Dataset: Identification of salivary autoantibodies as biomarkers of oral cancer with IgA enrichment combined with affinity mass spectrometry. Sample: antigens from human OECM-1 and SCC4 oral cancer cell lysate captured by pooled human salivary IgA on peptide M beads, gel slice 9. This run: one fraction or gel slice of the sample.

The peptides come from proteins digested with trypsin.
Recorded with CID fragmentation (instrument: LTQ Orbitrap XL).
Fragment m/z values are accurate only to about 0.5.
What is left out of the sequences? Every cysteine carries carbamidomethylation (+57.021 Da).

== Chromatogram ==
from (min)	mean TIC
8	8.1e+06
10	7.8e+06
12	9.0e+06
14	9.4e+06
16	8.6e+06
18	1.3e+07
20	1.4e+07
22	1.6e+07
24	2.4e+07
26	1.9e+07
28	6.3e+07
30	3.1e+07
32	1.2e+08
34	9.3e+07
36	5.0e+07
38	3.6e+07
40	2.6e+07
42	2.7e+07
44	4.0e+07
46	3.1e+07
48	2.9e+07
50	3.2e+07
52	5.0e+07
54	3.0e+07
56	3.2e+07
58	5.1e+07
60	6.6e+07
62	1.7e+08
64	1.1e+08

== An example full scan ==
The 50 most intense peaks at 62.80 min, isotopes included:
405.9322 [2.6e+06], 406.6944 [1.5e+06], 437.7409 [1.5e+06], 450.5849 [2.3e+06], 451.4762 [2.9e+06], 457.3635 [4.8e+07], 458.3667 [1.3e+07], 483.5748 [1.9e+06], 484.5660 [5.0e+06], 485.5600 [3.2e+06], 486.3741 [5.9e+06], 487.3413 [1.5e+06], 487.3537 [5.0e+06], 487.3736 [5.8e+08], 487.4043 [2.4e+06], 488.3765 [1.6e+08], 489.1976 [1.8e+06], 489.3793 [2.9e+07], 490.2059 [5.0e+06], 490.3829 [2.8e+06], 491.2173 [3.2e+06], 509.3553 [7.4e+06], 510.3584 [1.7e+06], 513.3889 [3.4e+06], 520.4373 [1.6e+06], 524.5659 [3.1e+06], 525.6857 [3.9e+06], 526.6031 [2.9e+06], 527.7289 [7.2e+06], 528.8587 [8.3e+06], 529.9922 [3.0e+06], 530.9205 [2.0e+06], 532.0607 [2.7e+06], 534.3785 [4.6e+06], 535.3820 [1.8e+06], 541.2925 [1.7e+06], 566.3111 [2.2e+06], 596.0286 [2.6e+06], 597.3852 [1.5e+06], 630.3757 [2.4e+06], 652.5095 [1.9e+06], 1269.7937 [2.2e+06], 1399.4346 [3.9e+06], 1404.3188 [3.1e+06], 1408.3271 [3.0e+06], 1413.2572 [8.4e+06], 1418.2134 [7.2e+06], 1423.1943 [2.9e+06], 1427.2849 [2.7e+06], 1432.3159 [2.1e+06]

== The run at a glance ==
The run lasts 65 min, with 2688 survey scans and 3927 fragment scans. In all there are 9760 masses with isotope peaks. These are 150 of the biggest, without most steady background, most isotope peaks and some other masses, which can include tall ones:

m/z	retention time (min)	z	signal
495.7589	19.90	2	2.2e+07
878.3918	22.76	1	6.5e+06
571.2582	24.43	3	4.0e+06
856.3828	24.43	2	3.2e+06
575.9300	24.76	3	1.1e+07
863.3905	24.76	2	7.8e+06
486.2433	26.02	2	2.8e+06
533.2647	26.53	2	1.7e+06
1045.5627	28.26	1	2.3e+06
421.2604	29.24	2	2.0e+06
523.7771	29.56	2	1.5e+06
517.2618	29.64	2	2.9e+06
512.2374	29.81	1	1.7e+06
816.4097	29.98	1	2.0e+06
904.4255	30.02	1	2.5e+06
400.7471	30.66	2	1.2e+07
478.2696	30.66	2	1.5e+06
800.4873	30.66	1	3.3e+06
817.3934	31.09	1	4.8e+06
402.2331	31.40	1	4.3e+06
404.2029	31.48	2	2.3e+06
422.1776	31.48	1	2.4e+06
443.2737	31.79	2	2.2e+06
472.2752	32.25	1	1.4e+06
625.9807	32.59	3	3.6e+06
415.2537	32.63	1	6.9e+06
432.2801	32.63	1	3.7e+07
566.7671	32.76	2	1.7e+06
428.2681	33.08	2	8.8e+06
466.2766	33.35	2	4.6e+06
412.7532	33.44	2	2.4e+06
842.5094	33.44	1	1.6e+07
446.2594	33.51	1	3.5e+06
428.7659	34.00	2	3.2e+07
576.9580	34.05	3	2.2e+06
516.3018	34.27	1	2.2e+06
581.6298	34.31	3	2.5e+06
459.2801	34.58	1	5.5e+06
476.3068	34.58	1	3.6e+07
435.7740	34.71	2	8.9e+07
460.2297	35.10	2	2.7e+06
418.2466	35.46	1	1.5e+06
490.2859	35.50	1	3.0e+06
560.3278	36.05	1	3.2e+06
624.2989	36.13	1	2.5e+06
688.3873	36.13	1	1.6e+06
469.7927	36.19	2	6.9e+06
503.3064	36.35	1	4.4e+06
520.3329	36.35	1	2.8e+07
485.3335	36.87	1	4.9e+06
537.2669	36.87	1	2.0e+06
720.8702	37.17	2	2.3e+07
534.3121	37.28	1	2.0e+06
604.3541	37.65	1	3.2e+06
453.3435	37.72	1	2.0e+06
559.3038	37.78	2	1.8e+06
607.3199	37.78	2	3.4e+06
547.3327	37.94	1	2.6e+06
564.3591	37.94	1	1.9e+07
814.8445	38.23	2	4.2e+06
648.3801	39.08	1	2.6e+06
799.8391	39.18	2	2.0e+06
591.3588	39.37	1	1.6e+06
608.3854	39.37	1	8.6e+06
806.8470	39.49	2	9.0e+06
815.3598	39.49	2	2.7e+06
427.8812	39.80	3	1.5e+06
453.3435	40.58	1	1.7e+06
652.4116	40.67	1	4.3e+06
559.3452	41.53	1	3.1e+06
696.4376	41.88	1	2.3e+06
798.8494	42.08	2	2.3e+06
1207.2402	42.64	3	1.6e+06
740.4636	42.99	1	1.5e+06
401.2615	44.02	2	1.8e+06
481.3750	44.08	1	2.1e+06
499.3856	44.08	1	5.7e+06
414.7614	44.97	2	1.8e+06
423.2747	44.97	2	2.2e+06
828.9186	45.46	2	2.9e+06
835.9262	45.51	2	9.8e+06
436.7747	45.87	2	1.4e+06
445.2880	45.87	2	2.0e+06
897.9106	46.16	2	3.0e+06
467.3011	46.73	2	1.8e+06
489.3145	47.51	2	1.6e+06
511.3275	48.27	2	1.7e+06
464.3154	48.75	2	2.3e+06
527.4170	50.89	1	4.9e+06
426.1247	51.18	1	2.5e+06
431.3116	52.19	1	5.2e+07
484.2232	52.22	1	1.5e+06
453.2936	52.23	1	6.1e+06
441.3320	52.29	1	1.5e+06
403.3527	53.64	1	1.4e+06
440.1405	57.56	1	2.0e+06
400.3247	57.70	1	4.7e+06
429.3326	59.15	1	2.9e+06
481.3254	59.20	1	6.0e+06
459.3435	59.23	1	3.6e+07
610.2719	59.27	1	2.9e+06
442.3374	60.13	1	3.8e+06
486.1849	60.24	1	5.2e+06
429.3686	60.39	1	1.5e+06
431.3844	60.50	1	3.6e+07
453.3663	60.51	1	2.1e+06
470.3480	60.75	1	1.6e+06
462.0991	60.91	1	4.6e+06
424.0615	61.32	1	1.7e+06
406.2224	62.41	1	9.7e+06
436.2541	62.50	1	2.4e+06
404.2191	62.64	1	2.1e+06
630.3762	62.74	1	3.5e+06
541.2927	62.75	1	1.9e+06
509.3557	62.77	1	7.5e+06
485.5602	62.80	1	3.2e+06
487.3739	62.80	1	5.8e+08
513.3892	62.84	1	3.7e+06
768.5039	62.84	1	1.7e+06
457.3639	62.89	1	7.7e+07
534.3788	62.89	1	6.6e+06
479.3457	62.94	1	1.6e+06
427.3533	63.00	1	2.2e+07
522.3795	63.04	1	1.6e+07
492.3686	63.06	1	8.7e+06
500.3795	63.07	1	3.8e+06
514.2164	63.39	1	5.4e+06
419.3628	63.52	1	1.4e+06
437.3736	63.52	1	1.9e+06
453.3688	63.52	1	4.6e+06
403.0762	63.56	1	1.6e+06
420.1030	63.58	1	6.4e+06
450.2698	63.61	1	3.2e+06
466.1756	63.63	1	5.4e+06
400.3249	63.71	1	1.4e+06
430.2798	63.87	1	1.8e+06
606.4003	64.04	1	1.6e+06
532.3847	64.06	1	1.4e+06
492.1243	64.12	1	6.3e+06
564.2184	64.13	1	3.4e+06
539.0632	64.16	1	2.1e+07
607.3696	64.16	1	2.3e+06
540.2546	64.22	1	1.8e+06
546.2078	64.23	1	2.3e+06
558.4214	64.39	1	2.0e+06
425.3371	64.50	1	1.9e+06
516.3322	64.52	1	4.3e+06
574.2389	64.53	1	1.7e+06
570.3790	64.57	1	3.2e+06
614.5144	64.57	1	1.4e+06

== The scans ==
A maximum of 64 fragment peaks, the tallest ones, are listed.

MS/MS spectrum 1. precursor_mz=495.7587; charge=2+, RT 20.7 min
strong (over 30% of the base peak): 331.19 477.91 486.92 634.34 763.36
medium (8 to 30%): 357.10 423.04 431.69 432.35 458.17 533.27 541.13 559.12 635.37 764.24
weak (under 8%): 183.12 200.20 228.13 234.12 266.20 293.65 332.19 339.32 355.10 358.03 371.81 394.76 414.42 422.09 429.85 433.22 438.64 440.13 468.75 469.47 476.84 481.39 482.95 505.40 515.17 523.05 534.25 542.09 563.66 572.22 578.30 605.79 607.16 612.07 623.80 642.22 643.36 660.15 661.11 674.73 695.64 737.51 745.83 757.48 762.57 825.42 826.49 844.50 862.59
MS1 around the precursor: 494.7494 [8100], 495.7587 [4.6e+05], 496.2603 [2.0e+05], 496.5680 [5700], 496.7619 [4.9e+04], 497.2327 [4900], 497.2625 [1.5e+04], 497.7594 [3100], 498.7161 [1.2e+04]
Best candidate: AGVETTTPSK
Posterior probability: 99%
Peaks accounted for:
| m/z | ion |
|---|---|
| 228.13 | b3 |
| 234.12 | y2 |
| 331.19 | y3 |
| 357.10 | b4 |
| 358.03 | b4 iso1 |
| 431.69 | y8++ |
| 432.35 | y4 |
| 433.22 | y4 iso1 |
| 440.13 | b5-H2O |
| 458.17 | b5 |
| 486.92 | precursor-H2O++ |
| 515.17 | y5-H2O |
| 533.27 | y5 |
| 534.25 | y5 iso1 |
| 541.13 | b6-H2O |
| 559.12 | b6 |
| 634.34 | y6 |
| 635.37 | y6 iso1 |
| 642.22 | b7-H2O |
| 643.36 | b7-H2O iso1 |
| 763.36 | y7 |
| 764.24 | y7 iso1 |

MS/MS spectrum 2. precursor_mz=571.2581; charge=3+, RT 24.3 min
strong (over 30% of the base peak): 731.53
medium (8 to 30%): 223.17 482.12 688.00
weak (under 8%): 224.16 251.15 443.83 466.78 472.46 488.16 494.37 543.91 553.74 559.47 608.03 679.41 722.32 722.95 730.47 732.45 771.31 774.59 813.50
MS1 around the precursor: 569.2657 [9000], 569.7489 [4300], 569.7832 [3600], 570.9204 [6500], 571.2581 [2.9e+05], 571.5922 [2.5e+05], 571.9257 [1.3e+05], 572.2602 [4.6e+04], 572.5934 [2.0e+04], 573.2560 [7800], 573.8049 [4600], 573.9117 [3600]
Best candidate: SYSCQVTHEGSTVEK
Posterior probability: 99%
Peaks accounted for:
| m/z | ion |
|---|---|
| 223.17 | a2 |
| 251.15 | b2 |
| 443.83 | y8++ |
| 482.12 | b8++ or y13-H2O+++ |
| 488.16 | y13+++ |
| 543.91 | y10++ |
| 688.00 | y12++ |
| 722.32 | y13-H2O++ |
| 731.53 | y13++ |

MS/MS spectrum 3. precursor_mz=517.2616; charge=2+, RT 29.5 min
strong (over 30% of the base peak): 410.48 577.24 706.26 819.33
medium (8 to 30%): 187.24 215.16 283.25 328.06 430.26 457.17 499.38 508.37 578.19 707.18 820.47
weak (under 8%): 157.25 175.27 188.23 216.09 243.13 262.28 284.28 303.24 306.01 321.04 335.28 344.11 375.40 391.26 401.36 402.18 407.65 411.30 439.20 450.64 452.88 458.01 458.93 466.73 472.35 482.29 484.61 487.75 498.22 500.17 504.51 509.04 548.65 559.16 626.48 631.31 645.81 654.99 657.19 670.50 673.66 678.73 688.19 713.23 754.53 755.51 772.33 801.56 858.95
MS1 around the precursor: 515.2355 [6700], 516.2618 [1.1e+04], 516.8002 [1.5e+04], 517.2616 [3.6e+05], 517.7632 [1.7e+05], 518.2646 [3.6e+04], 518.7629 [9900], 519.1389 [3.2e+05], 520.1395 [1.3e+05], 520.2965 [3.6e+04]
Best candidate: TLLEGEESR
Posterior probability: 99%
Peaks accounted for:
| m/z | ion |
|---|---|
| 175.27 | y1 |
| 187.24 | a2 |
| 215.16 | b2 |
| 262.28 | y2 |
| 328.06 | b3 |
| 391.26 | y3 |
| 410.48 | y7++ |
| 439.20 | b4-H2O |
| 457.17 | b4 |
| 458.01 | b4 iso1 |
| 508.37 | precursor-H2O++ |
| 559.16 | y5-H2O |
| 577.24 | y5 |
| 578.19 | y5 iso1 |
| 688.19 | y6-H2O |
| 706.26 | y6 |
| 707.18 | y6 iso1 |
| 772.33 | b7 |
| 819.33 | y7 |
| 820.47 | y7 iso1 |

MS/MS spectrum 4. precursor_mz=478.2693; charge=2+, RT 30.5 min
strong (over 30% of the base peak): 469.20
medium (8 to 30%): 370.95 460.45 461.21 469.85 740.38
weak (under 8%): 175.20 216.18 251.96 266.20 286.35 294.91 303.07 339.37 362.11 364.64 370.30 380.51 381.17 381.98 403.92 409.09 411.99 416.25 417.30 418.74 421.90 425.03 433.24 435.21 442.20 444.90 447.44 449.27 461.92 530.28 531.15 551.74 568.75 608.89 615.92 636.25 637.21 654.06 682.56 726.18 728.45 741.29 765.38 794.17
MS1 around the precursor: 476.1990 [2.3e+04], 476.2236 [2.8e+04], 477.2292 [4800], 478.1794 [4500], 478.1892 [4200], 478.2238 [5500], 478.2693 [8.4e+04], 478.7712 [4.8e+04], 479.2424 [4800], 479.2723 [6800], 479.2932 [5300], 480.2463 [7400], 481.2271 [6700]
Best candidate: QSPINLQR
Posterior probability: 95%
Peaks accounted for:
| m/z | ion |
|---|---|
| 175.20 | y1 |
| 303.07 | y2 |
| 370.95 | y6++ |
| 409.09 | b4-NH3 |
| 416.25 | y3 |
| 417.30 | y3 iso1 |
| 469.20 | precursor-H2O++ |
| 530.28 | y4 |
| 531.15 | y4 iso1 |
| 636.25 | b6-NH3 |
| 740.38 | y6 |
| 741.29 | y6 iso1 |

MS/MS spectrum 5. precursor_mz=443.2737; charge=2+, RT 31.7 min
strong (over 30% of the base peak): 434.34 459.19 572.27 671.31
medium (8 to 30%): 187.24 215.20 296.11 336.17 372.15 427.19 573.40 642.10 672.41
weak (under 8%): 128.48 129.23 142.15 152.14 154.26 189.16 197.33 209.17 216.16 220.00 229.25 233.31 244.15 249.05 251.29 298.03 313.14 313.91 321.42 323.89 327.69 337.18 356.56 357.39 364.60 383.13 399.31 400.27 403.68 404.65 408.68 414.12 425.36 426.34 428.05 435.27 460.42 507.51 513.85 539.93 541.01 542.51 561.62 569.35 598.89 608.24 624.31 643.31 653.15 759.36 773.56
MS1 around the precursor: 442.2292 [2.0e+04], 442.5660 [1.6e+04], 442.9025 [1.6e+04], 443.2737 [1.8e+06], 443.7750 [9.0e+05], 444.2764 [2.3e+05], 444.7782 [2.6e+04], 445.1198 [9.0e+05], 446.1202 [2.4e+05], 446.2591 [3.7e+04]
Best candidate: LTVLSQPK
Posterior probability: 98%
Peaks accounted for:
| m/z | ion |
|---|---|
| 215.20 | b2 |
| 244.15 | y2 |
| 296.11 | b3-H2O |
| 336.17 | y6++ |
| 372.15 | y3 |
| 427.19 | b4 |
| 428.05 | b4 iso1 |
| 434.34 | precursor-H2O++ |
| 459.19 | y4 |
| 572.27 | y5 |
| 573.40 | y5 iso1 |
| 624.31 | b6-H2O |
| 671.31 | y6 |
| 672.41 | y6 iso1 |

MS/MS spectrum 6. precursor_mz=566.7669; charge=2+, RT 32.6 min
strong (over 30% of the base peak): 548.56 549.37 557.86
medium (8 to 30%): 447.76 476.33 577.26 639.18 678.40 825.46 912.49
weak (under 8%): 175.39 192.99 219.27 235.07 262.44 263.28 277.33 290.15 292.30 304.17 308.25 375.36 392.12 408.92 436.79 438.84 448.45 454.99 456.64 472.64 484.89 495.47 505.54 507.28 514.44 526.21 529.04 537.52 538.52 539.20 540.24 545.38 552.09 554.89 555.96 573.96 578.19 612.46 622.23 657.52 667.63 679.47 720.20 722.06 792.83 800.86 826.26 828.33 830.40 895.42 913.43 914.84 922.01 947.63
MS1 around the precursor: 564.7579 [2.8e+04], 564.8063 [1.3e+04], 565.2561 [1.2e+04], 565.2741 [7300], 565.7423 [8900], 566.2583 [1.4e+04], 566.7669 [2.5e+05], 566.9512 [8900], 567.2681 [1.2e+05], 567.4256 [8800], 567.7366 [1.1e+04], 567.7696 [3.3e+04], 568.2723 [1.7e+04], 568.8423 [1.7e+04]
Best candidate: GYSFTTTAER
Posterior probability: 99%
Peaks accounted for:
| m/z | ion |
|---|---|
| 290.15 | b3-H2O |
| 304.17 | y2 |
| 375.36 | y3 |
| 447.76 | y8-H2O++ |
| 476.33 | y4 |
| 557.86 | precursor-H2O++ |
| 577.26 | y5 |
| 578.19 | y5 iso1 |
| 639.18 | b6-H2O |
| 678.40 | y6 |
| 679.47 | y6 iso1 |
| 825.46 | y7 |
| 912.49 | y8 |
| 913.43 | y8 iso1 |

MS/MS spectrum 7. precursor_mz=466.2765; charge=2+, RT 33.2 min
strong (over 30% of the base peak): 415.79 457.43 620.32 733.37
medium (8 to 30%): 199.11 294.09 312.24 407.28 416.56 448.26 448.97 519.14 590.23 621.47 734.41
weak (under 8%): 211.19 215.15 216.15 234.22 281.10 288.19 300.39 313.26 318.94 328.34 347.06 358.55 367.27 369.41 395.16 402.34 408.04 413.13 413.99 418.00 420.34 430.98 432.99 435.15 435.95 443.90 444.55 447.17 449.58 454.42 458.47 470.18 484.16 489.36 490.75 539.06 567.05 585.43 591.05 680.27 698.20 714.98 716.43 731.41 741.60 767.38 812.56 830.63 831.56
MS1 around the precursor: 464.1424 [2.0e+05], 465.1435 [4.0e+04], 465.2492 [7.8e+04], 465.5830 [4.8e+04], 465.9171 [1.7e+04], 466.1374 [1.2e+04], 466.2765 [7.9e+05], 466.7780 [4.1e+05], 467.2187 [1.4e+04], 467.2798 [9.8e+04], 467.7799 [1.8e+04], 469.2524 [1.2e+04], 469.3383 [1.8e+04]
Best candidate: TPLTATLSK
Posterior probability: 99%
Peaks accounted for:
| m/z | ion |
|---|---|
| 199.11 | b2 |
| 294.09 | b3-H2O |
| 312.24 | b3 |
| 347.06 | y3 |
| 367.27 | y7++ |
| 395.16 | b4-H2O |
| 413.13 | b4 |
| 413.99 | b4 iso1 |
| 415.79 | y8++ |
| 448.26 | y4 |
| 457.43 | precursor-H2O++ |
| 484.16 | b5 |
| 519.14 | y5 |
| 585.43 | b6 |
| 620.32 | y6 |
| 621.47 | y6 iso1 |
| 680.27 | b7-H2O |
| 716.43 | y7-NH3 |
| 733.37 | y7 |
| 734.41 | y7 iso1 |
| 767.38 | b8-H2O |

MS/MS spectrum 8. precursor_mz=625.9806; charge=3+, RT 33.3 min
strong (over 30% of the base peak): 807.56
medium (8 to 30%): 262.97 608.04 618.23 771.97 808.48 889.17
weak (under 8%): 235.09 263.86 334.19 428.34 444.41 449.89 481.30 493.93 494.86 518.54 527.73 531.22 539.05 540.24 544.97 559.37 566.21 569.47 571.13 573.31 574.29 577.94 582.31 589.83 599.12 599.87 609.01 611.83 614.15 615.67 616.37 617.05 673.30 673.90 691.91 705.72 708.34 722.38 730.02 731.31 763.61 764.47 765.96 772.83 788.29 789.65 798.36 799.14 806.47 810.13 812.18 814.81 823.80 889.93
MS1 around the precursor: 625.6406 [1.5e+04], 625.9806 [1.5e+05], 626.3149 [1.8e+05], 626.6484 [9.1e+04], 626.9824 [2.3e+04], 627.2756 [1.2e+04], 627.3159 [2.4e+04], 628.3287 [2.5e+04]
Best candidate: VYACEVTHQGLSSPVTK
Posterior probability: 99%
Peaks accounted for:
| m/z | ion |
|---|---|
| 235.09 | a2 |
| 262.97 | b2 |
| 334.19 | b3 |
| 577.94 | y11++ |
| 618.23 | y6 |
| 673.30 | b12++ |
| 691.91 | y13++ |
| 722.38 | b6 |
| 731.31 | y7 |
| 771.97 | y14++ |
| 788.29 | y8 |
| 807.56 | y15++ |
| 889.17 | y16++ |

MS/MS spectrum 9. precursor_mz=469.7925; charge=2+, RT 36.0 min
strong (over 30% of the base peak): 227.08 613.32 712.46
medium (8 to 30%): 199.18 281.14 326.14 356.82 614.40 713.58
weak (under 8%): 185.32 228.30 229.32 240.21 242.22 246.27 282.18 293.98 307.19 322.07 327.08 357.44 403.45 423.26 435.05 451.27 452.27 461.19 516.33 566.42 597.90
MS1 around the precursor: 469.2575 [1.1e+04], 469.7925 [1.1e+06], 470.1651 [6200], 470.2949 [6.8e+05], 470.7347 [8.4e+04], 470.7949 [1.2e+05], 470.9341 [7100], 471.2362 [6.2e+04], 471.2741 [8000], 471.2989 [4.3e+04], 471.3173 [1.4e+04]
Best candidate: IIVPLNNR
Posterior probability: 98%
Peaks accounted for:
| m/z | ion |
|---|---|
| 199.18 | a2 |
| 227.08 | b2 |
| 307.19 | y5++ |
| 326.14 | b3 |
| 356.82 | y6++ |
| 423.26 | b4 |
| 516.33 | y4 |
| 613.32 | y5 |
| 614.40 | y5 iso1 |
| 712.46 | y6 |
| 713.58 | y6 iso1 |

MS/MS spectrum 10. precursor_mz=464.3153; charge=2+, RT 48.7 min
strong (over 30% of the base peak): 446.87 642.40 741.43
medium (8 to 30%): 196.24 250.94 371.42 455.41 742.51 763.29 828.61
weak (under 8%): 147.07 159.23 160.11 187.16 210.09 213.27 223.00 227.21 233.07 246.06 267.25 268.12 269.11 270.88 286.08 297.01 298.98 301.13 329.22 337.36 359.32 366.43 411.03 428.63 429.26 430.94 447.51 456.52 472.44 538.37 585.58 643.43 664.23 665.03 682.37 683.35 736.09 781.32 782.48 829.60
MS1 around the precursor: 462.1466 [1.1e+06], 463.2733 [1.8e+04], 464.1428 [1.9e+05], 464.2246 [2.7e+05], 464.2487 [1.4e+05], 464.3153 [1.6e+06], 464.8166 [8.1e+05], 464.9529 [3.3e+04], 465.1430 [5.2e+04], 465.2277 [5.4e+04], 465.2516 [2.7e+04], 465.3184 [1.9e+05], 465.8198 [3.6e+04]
Best candidate: VSVGLLLVK
Posterior probability: 99%
Peaks accounted for:
| m/z | ion |
|---|---|
| 147.07 | y1 |
| 187.16 | b2 |
| 268.12 | b3-H2O |
| 286.08 | b3 |
| 359.32 | y3 |
| 371.42 | y7++ |
| 455.41 | precursor-H2O++ |
| 642.40 | y6 |
| 643.43 | y6 iso1 |
| 682.37 | b7 |
| 683.35 | b7 iso1 |
| 741.43 | y7 |
| 742.51 | y7 iso1 |
| 763.29 | b8-H2O |
| 781.32 | b8 |
| 828.61 | y8 |
| 829.60 | y8 iso1 |

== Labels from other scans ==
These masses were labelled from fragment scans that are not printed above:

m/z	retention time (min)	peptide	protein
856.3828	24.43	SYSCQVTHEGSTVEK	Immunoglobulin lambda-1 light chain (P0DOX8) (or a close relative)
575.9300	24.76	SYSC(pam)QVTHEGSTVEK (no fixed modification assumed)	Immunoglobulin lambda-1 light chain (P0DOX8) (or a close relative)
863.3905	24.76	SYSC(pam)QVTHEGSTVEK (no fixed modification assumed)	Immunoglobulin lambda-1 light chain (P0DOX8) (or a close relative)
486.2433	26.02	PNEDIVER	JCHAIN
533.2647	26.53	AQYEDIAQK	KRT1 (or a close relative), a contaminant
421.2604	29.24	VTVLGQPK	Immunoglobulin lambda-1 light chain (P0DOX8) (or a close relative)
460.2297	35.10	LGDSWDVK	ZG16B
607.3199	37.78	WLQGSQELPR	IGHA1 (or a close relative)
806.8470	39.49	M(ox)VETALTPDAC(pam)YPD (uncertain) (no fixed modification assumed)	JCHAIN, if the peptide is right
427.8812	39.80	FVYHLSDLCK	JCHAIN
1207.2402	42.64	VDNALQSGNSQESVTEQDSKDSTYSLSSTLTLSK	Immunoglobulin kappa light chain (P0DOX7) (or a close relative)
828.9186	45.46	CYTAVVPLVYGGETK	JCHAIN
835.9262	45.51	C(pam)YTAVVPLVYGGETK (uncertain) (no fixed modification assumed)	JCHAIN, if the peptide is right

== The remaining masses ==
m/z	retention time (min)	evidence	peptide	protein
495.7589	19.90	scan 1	AGVETTTPSK	IGLC2 (or a close relative)
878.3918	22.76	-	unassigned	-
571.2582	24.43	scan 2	SYSCQVTHEGSTVEK	Immunoglobulin lambda-1 light chain (P0DOX8) (or a close relative)
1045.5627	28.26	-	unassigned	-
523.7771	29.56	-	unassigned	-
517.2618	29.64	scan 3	TLLEGEESR	KRT1 (or a close relative), a contaminant
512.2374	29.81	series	probably a PEG-type polymer or detergent, one of a series 44.026 Da apart in neutral mass	-
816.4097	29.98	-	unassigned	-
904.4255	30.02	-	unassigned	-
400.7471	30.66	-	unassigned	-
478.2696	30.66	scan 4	QSPINLQR	CA6
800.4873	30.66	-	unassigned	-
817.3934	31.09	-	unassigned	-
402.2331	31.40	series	probably a PEG-type polymer or detergent, one of a series 44.026 Da apart in neutral mass	-
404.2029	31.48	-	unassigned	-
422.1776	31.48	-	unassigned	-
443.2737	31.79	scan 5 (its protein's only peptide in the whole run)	LTVLSQPK	IGLL1 (rests on one peptide)
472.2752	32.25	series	probably a PEG-type polymer or detergent, one of a series 44.026 Da apart in neutral mass	-
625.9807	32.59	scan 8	VYACEVTHQGLSSPVTK	Immunoglobulin kappa light chain (P0DOX7) (or a close relative)
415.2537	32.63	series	probably a PEG-type polymer or detergent, one of a series 44.026 Da apart in neutral mass	-
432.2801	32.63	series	probably a PEG-type polymer or detergent, one of a series 44.026 Da apart in neutral mass	-
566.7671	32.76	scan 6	GYSFTTTAER	ACTG1 (or a close relative)
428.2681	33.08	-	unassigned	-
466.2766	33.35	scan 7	TPLTATLSK	IGHA1
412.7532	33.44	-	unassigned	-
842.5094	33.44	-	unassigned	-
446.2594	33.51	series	probably a PEG-type polymer or detergent, one of a series 44.026 Da apart in neutral mass	-
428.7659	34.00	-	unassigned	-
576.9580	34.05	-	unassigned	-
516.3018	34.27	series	probably a PEG-type polymer or detergent, one of a series 44.026 Da apart in neutral mass	-
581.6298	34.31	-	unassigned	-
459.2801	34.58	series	probably a PEG-type polymer or detergent, one of a series 44.026 Da apart in neutral mass	-
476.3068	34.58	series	probably a PEG-type polymer or detergent, one of a series 44.026 Da apart in neutral mass	-
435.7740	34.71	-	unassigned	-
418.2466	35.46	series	probably a PEG-type polymer or detergent, one of a series 44.026 Da apart in neutral mass	-
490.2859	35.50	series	probably a PEG-type polymer or detergent, one of a series 44.026 Da apart in neutral mass	-
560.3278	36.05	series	probably a PEG-type polymer or detergent, one of a series 44.026 Da apart in neutral mass	-
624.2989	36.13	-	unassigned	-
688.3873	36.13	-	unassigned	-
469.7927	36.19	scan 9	IIVPLNNR	JCHAIN
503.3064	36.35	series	probably a PEG-type polymer or detergent, one of a series 44.026 Da apart in neutral mass	-
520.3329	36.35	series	probably a PEG-type polymer or detergent, one of a series 44.026 Da apart in neutral mass	-
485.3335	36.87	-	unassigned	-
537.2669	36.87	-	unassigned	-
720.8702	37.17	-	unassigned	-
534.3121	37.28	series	probably a PEG-type polymer or detergent, one of a series 44.026 Da apart in neutral mass	-
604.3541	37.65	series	probably a PEG-type polymer or detergent, one of a series 44.026 Da apart in neutral mass	-
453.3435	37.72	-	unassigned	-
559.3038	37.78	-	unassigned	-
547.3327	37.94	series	probably a PEG-type polymer or detergent, one of a series 44.026 Da apart in neutral mass	-
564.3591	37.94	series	probably a PEG-type polymer or detergent, one of a series 44.026 Da apart in neutral mass	-
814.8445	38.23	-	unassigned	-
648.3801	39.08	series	probably a PEG-type polymer or detergent, one of a series 44.026 Da apart in neutral mass	-
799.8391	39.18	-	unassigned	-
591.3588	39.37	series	probably a PEG-type polymer or detergent, one of a series 44.026 Da apart in neutral mass	-
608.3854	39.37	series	probably a PEG-type polymer or detergent, one of a series 44.026 Da apart in neutral mass	-
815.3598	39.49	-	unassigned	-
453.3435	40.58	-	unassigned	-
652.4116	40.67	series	probably a PEG-type polymer or detergent, one of a series 44.026 Da apart in neutral mass	-
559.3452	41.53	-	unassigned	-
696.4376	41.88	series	probably a PEG-type polymer or detergent, one of a series 44.026 Da apart in neutral mass	-
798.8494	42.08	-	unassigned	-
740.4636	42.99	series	probably a PEG-type polymer or detergent, one of a series 44.026 Da apart in neutral mass	-
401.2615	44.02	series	probably a PEG-type polymer or detergent, one of a series 44.026 Da apart in neutral mass	-
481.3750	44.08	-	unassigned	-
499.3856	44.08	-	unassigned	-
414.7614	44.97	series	probably a PEG-type polymer or detergent, one of a series 44.026 Da apart in neutral mass	-
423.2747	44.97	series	probably a PEG-type polymer or detergent, one of a series 44.026 Da apart in neutral mass	-
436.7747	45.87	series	probably a PEG-type polymer or detergent, one of a series 44.026 Da apart in neutral mass	-
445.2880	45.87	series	probably a PEG-type polymer or detergent, one of a series 44.026 Da apart in neutral mass	-
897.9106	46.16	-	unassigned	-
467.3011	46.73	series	probably a PEG-type polymer or detergent, one of a series 44.026 Da apart in neutral mass	-
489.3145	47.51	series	probably a PEG-type polymer or detergent, one of a series 44.026 Da apart in neutral mass	-
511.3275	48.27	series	probably a PEG-type polymer or detergent, one of a series 44.026 Da apart in neutral mass	-
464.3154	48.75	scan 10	VSVGLLLVK	ZG16B
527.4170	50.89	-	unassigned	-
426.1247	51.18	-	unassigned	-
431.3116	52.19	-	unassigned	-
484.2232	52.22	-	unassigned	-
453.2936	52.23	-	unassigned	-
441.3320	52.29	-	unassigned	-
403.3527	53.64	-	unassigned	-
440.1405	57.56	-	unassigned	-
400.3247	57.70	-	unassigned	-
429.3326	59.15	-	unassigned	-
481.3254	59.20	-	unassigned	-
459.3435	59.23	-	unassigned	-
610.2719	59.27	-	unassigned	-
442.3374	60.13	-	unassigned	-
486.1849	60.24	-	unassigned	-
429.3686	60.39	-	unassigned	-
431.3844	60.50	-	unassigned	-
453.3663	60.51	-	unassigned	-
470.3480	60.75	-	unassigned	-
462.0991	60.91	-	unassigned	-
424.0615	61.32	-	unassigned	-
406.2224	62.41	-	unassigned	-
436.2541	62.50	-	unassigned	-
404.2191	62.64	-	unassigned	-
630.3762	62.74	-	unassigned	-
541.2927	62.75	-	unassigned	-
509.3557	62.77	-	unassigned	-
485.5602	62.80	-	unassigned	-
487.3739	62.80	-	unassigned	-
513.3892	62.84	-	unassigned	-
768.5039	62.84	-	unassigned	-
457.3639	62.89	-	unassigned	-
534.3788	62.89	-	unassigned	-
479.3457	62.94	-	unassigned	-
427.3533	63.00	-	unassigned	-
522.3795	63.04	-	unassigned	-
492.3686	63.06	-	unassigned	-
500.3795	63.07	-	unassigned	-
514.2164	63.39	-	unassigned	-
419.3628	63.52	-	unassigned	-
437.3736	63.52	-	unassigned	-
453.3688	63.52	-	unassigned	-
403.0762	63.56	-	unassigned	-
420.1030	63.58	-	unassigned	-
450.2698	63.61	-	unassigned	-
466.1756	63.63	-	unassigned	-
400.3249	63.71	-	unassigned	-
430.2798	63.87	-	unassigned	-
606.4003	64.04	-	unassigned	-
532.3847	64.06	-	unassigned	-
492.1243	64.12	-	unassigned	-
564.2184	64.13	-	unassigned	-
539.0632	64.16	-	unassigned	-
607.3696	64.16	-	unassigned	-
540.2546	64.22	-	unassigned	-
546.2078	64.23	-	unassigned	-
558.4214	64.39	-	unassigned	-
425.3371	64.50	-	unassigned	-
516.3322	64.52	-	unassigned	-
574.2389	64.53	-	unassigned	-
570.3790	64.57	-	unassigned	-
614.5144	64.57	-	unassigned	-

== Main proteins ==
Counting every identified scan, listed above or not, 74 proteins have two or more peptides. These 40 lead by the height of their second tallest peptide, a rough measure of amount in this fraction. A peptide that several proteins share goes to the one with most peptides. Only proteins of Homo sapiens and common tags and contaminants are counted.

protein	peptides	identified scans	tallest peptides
Trypsin (P00761, Sus scrofa), a common contaminant	8	63	1.4e+08 5.6e+07 1.3e+06
Immunoglobulin J chain (JCHAIN, P01591)	14	116	7.9e+07 9.8e+06 9.0e+06
Immunoglobulin heavy constant alpha 1 (IGHA1, P01876)	10	36	4.6e+06 3.4e+06 2.2e+06
Pancreatic adenocarcinoma up-regulated factor (ZG16B, Q96DA0)	8	26	2.7e+06 2.3e+06 4.4e+05
Immunoglobulin lambda-1 light chain (P0DOX8) (or a close relative)	9	57	1.1e+07 2.0e+06 7.7e+05
Immunoglobulin kappa light chain (P0DOX7)	11	99	3.6e+06 1.9e+06 1.6e+06
Keratin, type II cytoskeletal 1 (KRT1, P04264), a common contaminant	33	83	2.9e+06 1.7e+06 1.3e+06
Immunoglobulin lambda constant 2 (IGLC2, P0DOY2) (or a close relative)	4	37	2.2e+07 1.7e+06 7.2e+05
Keratin, type I cytoskeletal 10 (KRT10, P13645), a common contaminant	25	64	2.7e+06 1.1e+06 9.8e+05
Keratin, type I cytoskeletal 9 (KRT9, P35527), a common contaminant	13	35	1.3e+06 1.1e+06 8.1e+05
Actin, cytoplasmic 2 (ACTG1, P63261) (or a close relative)	14	30	1.7e+06 7.5e+05 5.4e+05
Keratin, type II cytoskeletal 2 epidermal (KRT2, P35908), a common contaminant	22	45	8.9e+05 7.4e+05 6.6e+05
Peroxiredoxin-1 (PRDX1, Q06830)	9	16	6.8e+05 5.9e+05 3.9e+05
GTP-binding nuclear protein Ran (RAN, P62826)	5	8	5.4e+05 3.8e+05 2.1e+05
Ras-related protein Rab-6A (RAB6A, P20340)	9	19	4.3e+05 3.7e+05 2.3e+05
Ras-related protein Rab-11B (RAB11B, Q15907) (or a close relative)	7	11	3.8e+05 3.7e+05 2.3e+05
Immunoglobulin kappa variable 3-20 (IGKV3-20, P01619)	5	11	1.1e+06 3.2e+05 2.0e+05
Immunoglobulin lambda variable 8-61 (IGLV8-61, A0A075B6I0)	2	5	5.3e+05 3.1e+05
Ras-related protein Rab-5C (RAB5C, P51148)	6	17	7.7e+05 2.9e+05 2.7e+05
Immunoglobulin kappa variable 1-27 (IGKV1-27, A0A075B6S5) (or a close relative)	5	7	3.3e+05 2.3e+05 1.4e+05
Glutathione S-transferase P (GSTP1, P09211)	4	9	4.3e+05 2.0e+05 7.9e+04
Ras-related protein Rab-8A (RAB8A, P61006)	5	11	3.3e+05 1.6e+05 1.4e+05
Immunoglobulin lambda variable 3-9 (IGLV3-9, A0A075B6K5) (or a close relative)	5	10	1.2e+06 1.6e+05 8.6e+04
Ras-related protein Rab-21 (RAB21, Q9UL25)	3	7	6.7e+05 1.6e+05 2.8e+04
Keratin, type II cytoskeletal 5 (KRT5, P13647), a common contaminant	8	14	1.9e+05 1.4e+05 1.4e+05
Immunoglobulin lambda variable 5-39 (IGLV5-39, A0A0G2JS06) (or a close relative)	3	9	1.4e+05 1.4e+05 1.1e+05
Immunoglobulin heavy constant alpha 2 (IGHA2, P01877) (or a close relative)	2	6	1.4e+05 1.4e+05
Keratin, type I cytoskeletal 14 (KRT14, P02533), a common contaminant	6	9	1.5e+05 1.3e+05 6.2e+04
Rho GDP-dissociation inhibitor 2 (ARHGDIB, P52566)	5	7	2.0e+05 1.3e+05 5.5e+04
Carbonic anhydrase 6 (CA6, P23280)	3	4	1.5e+06 1.3e+05 8.1e+04
Apolipoprotein A-I (APOA1, P02647)	8	11	2.2e+05 1.2e+05 1.1e+05
Large ribosomal subunit protein uL13 (RPL13A, P40429)	2	4	3.0e+05 1.2e+05
BPI fold-containing family A member 2 (BPIFA2, Q96DR5)	2	3	2.4e+05 1.2e+05
Ras-related protein Rab-1B (RAB1B, Q9H0U4) (or a close relative)	3	12	1.1e+06 1.1e+05 9.8e+04
Ras-related protein Rab-14 (RAB14, P61106)	4	9	3.8e+05 1.0e+05 6.6e+04
Small COPII coat GTPase SAR1A (SAR1A, Q9NR31)	4	6	5.9e+05 1.0e+05 7.7e+04
Large ribosomal subunit protein eL15 (RPL15, P61313)	3	6	4.3e+05 1.0e+05 0
Beta-lactoglobulin (LGB, P02754, Bos taurus), a common contaminant	4	6	1.4e+05 9.6e+04 4.9e+04
Tubulin alpha-1A chain (TUBA1A, Q71U36) (or a close relative)	4	6	4.9e+05 9.1e+04 3.7e+04
Immunoglobulin kappa variable 4-1 (IGKV4-1, P06312)	2	4	1.2e+05 8.9e+04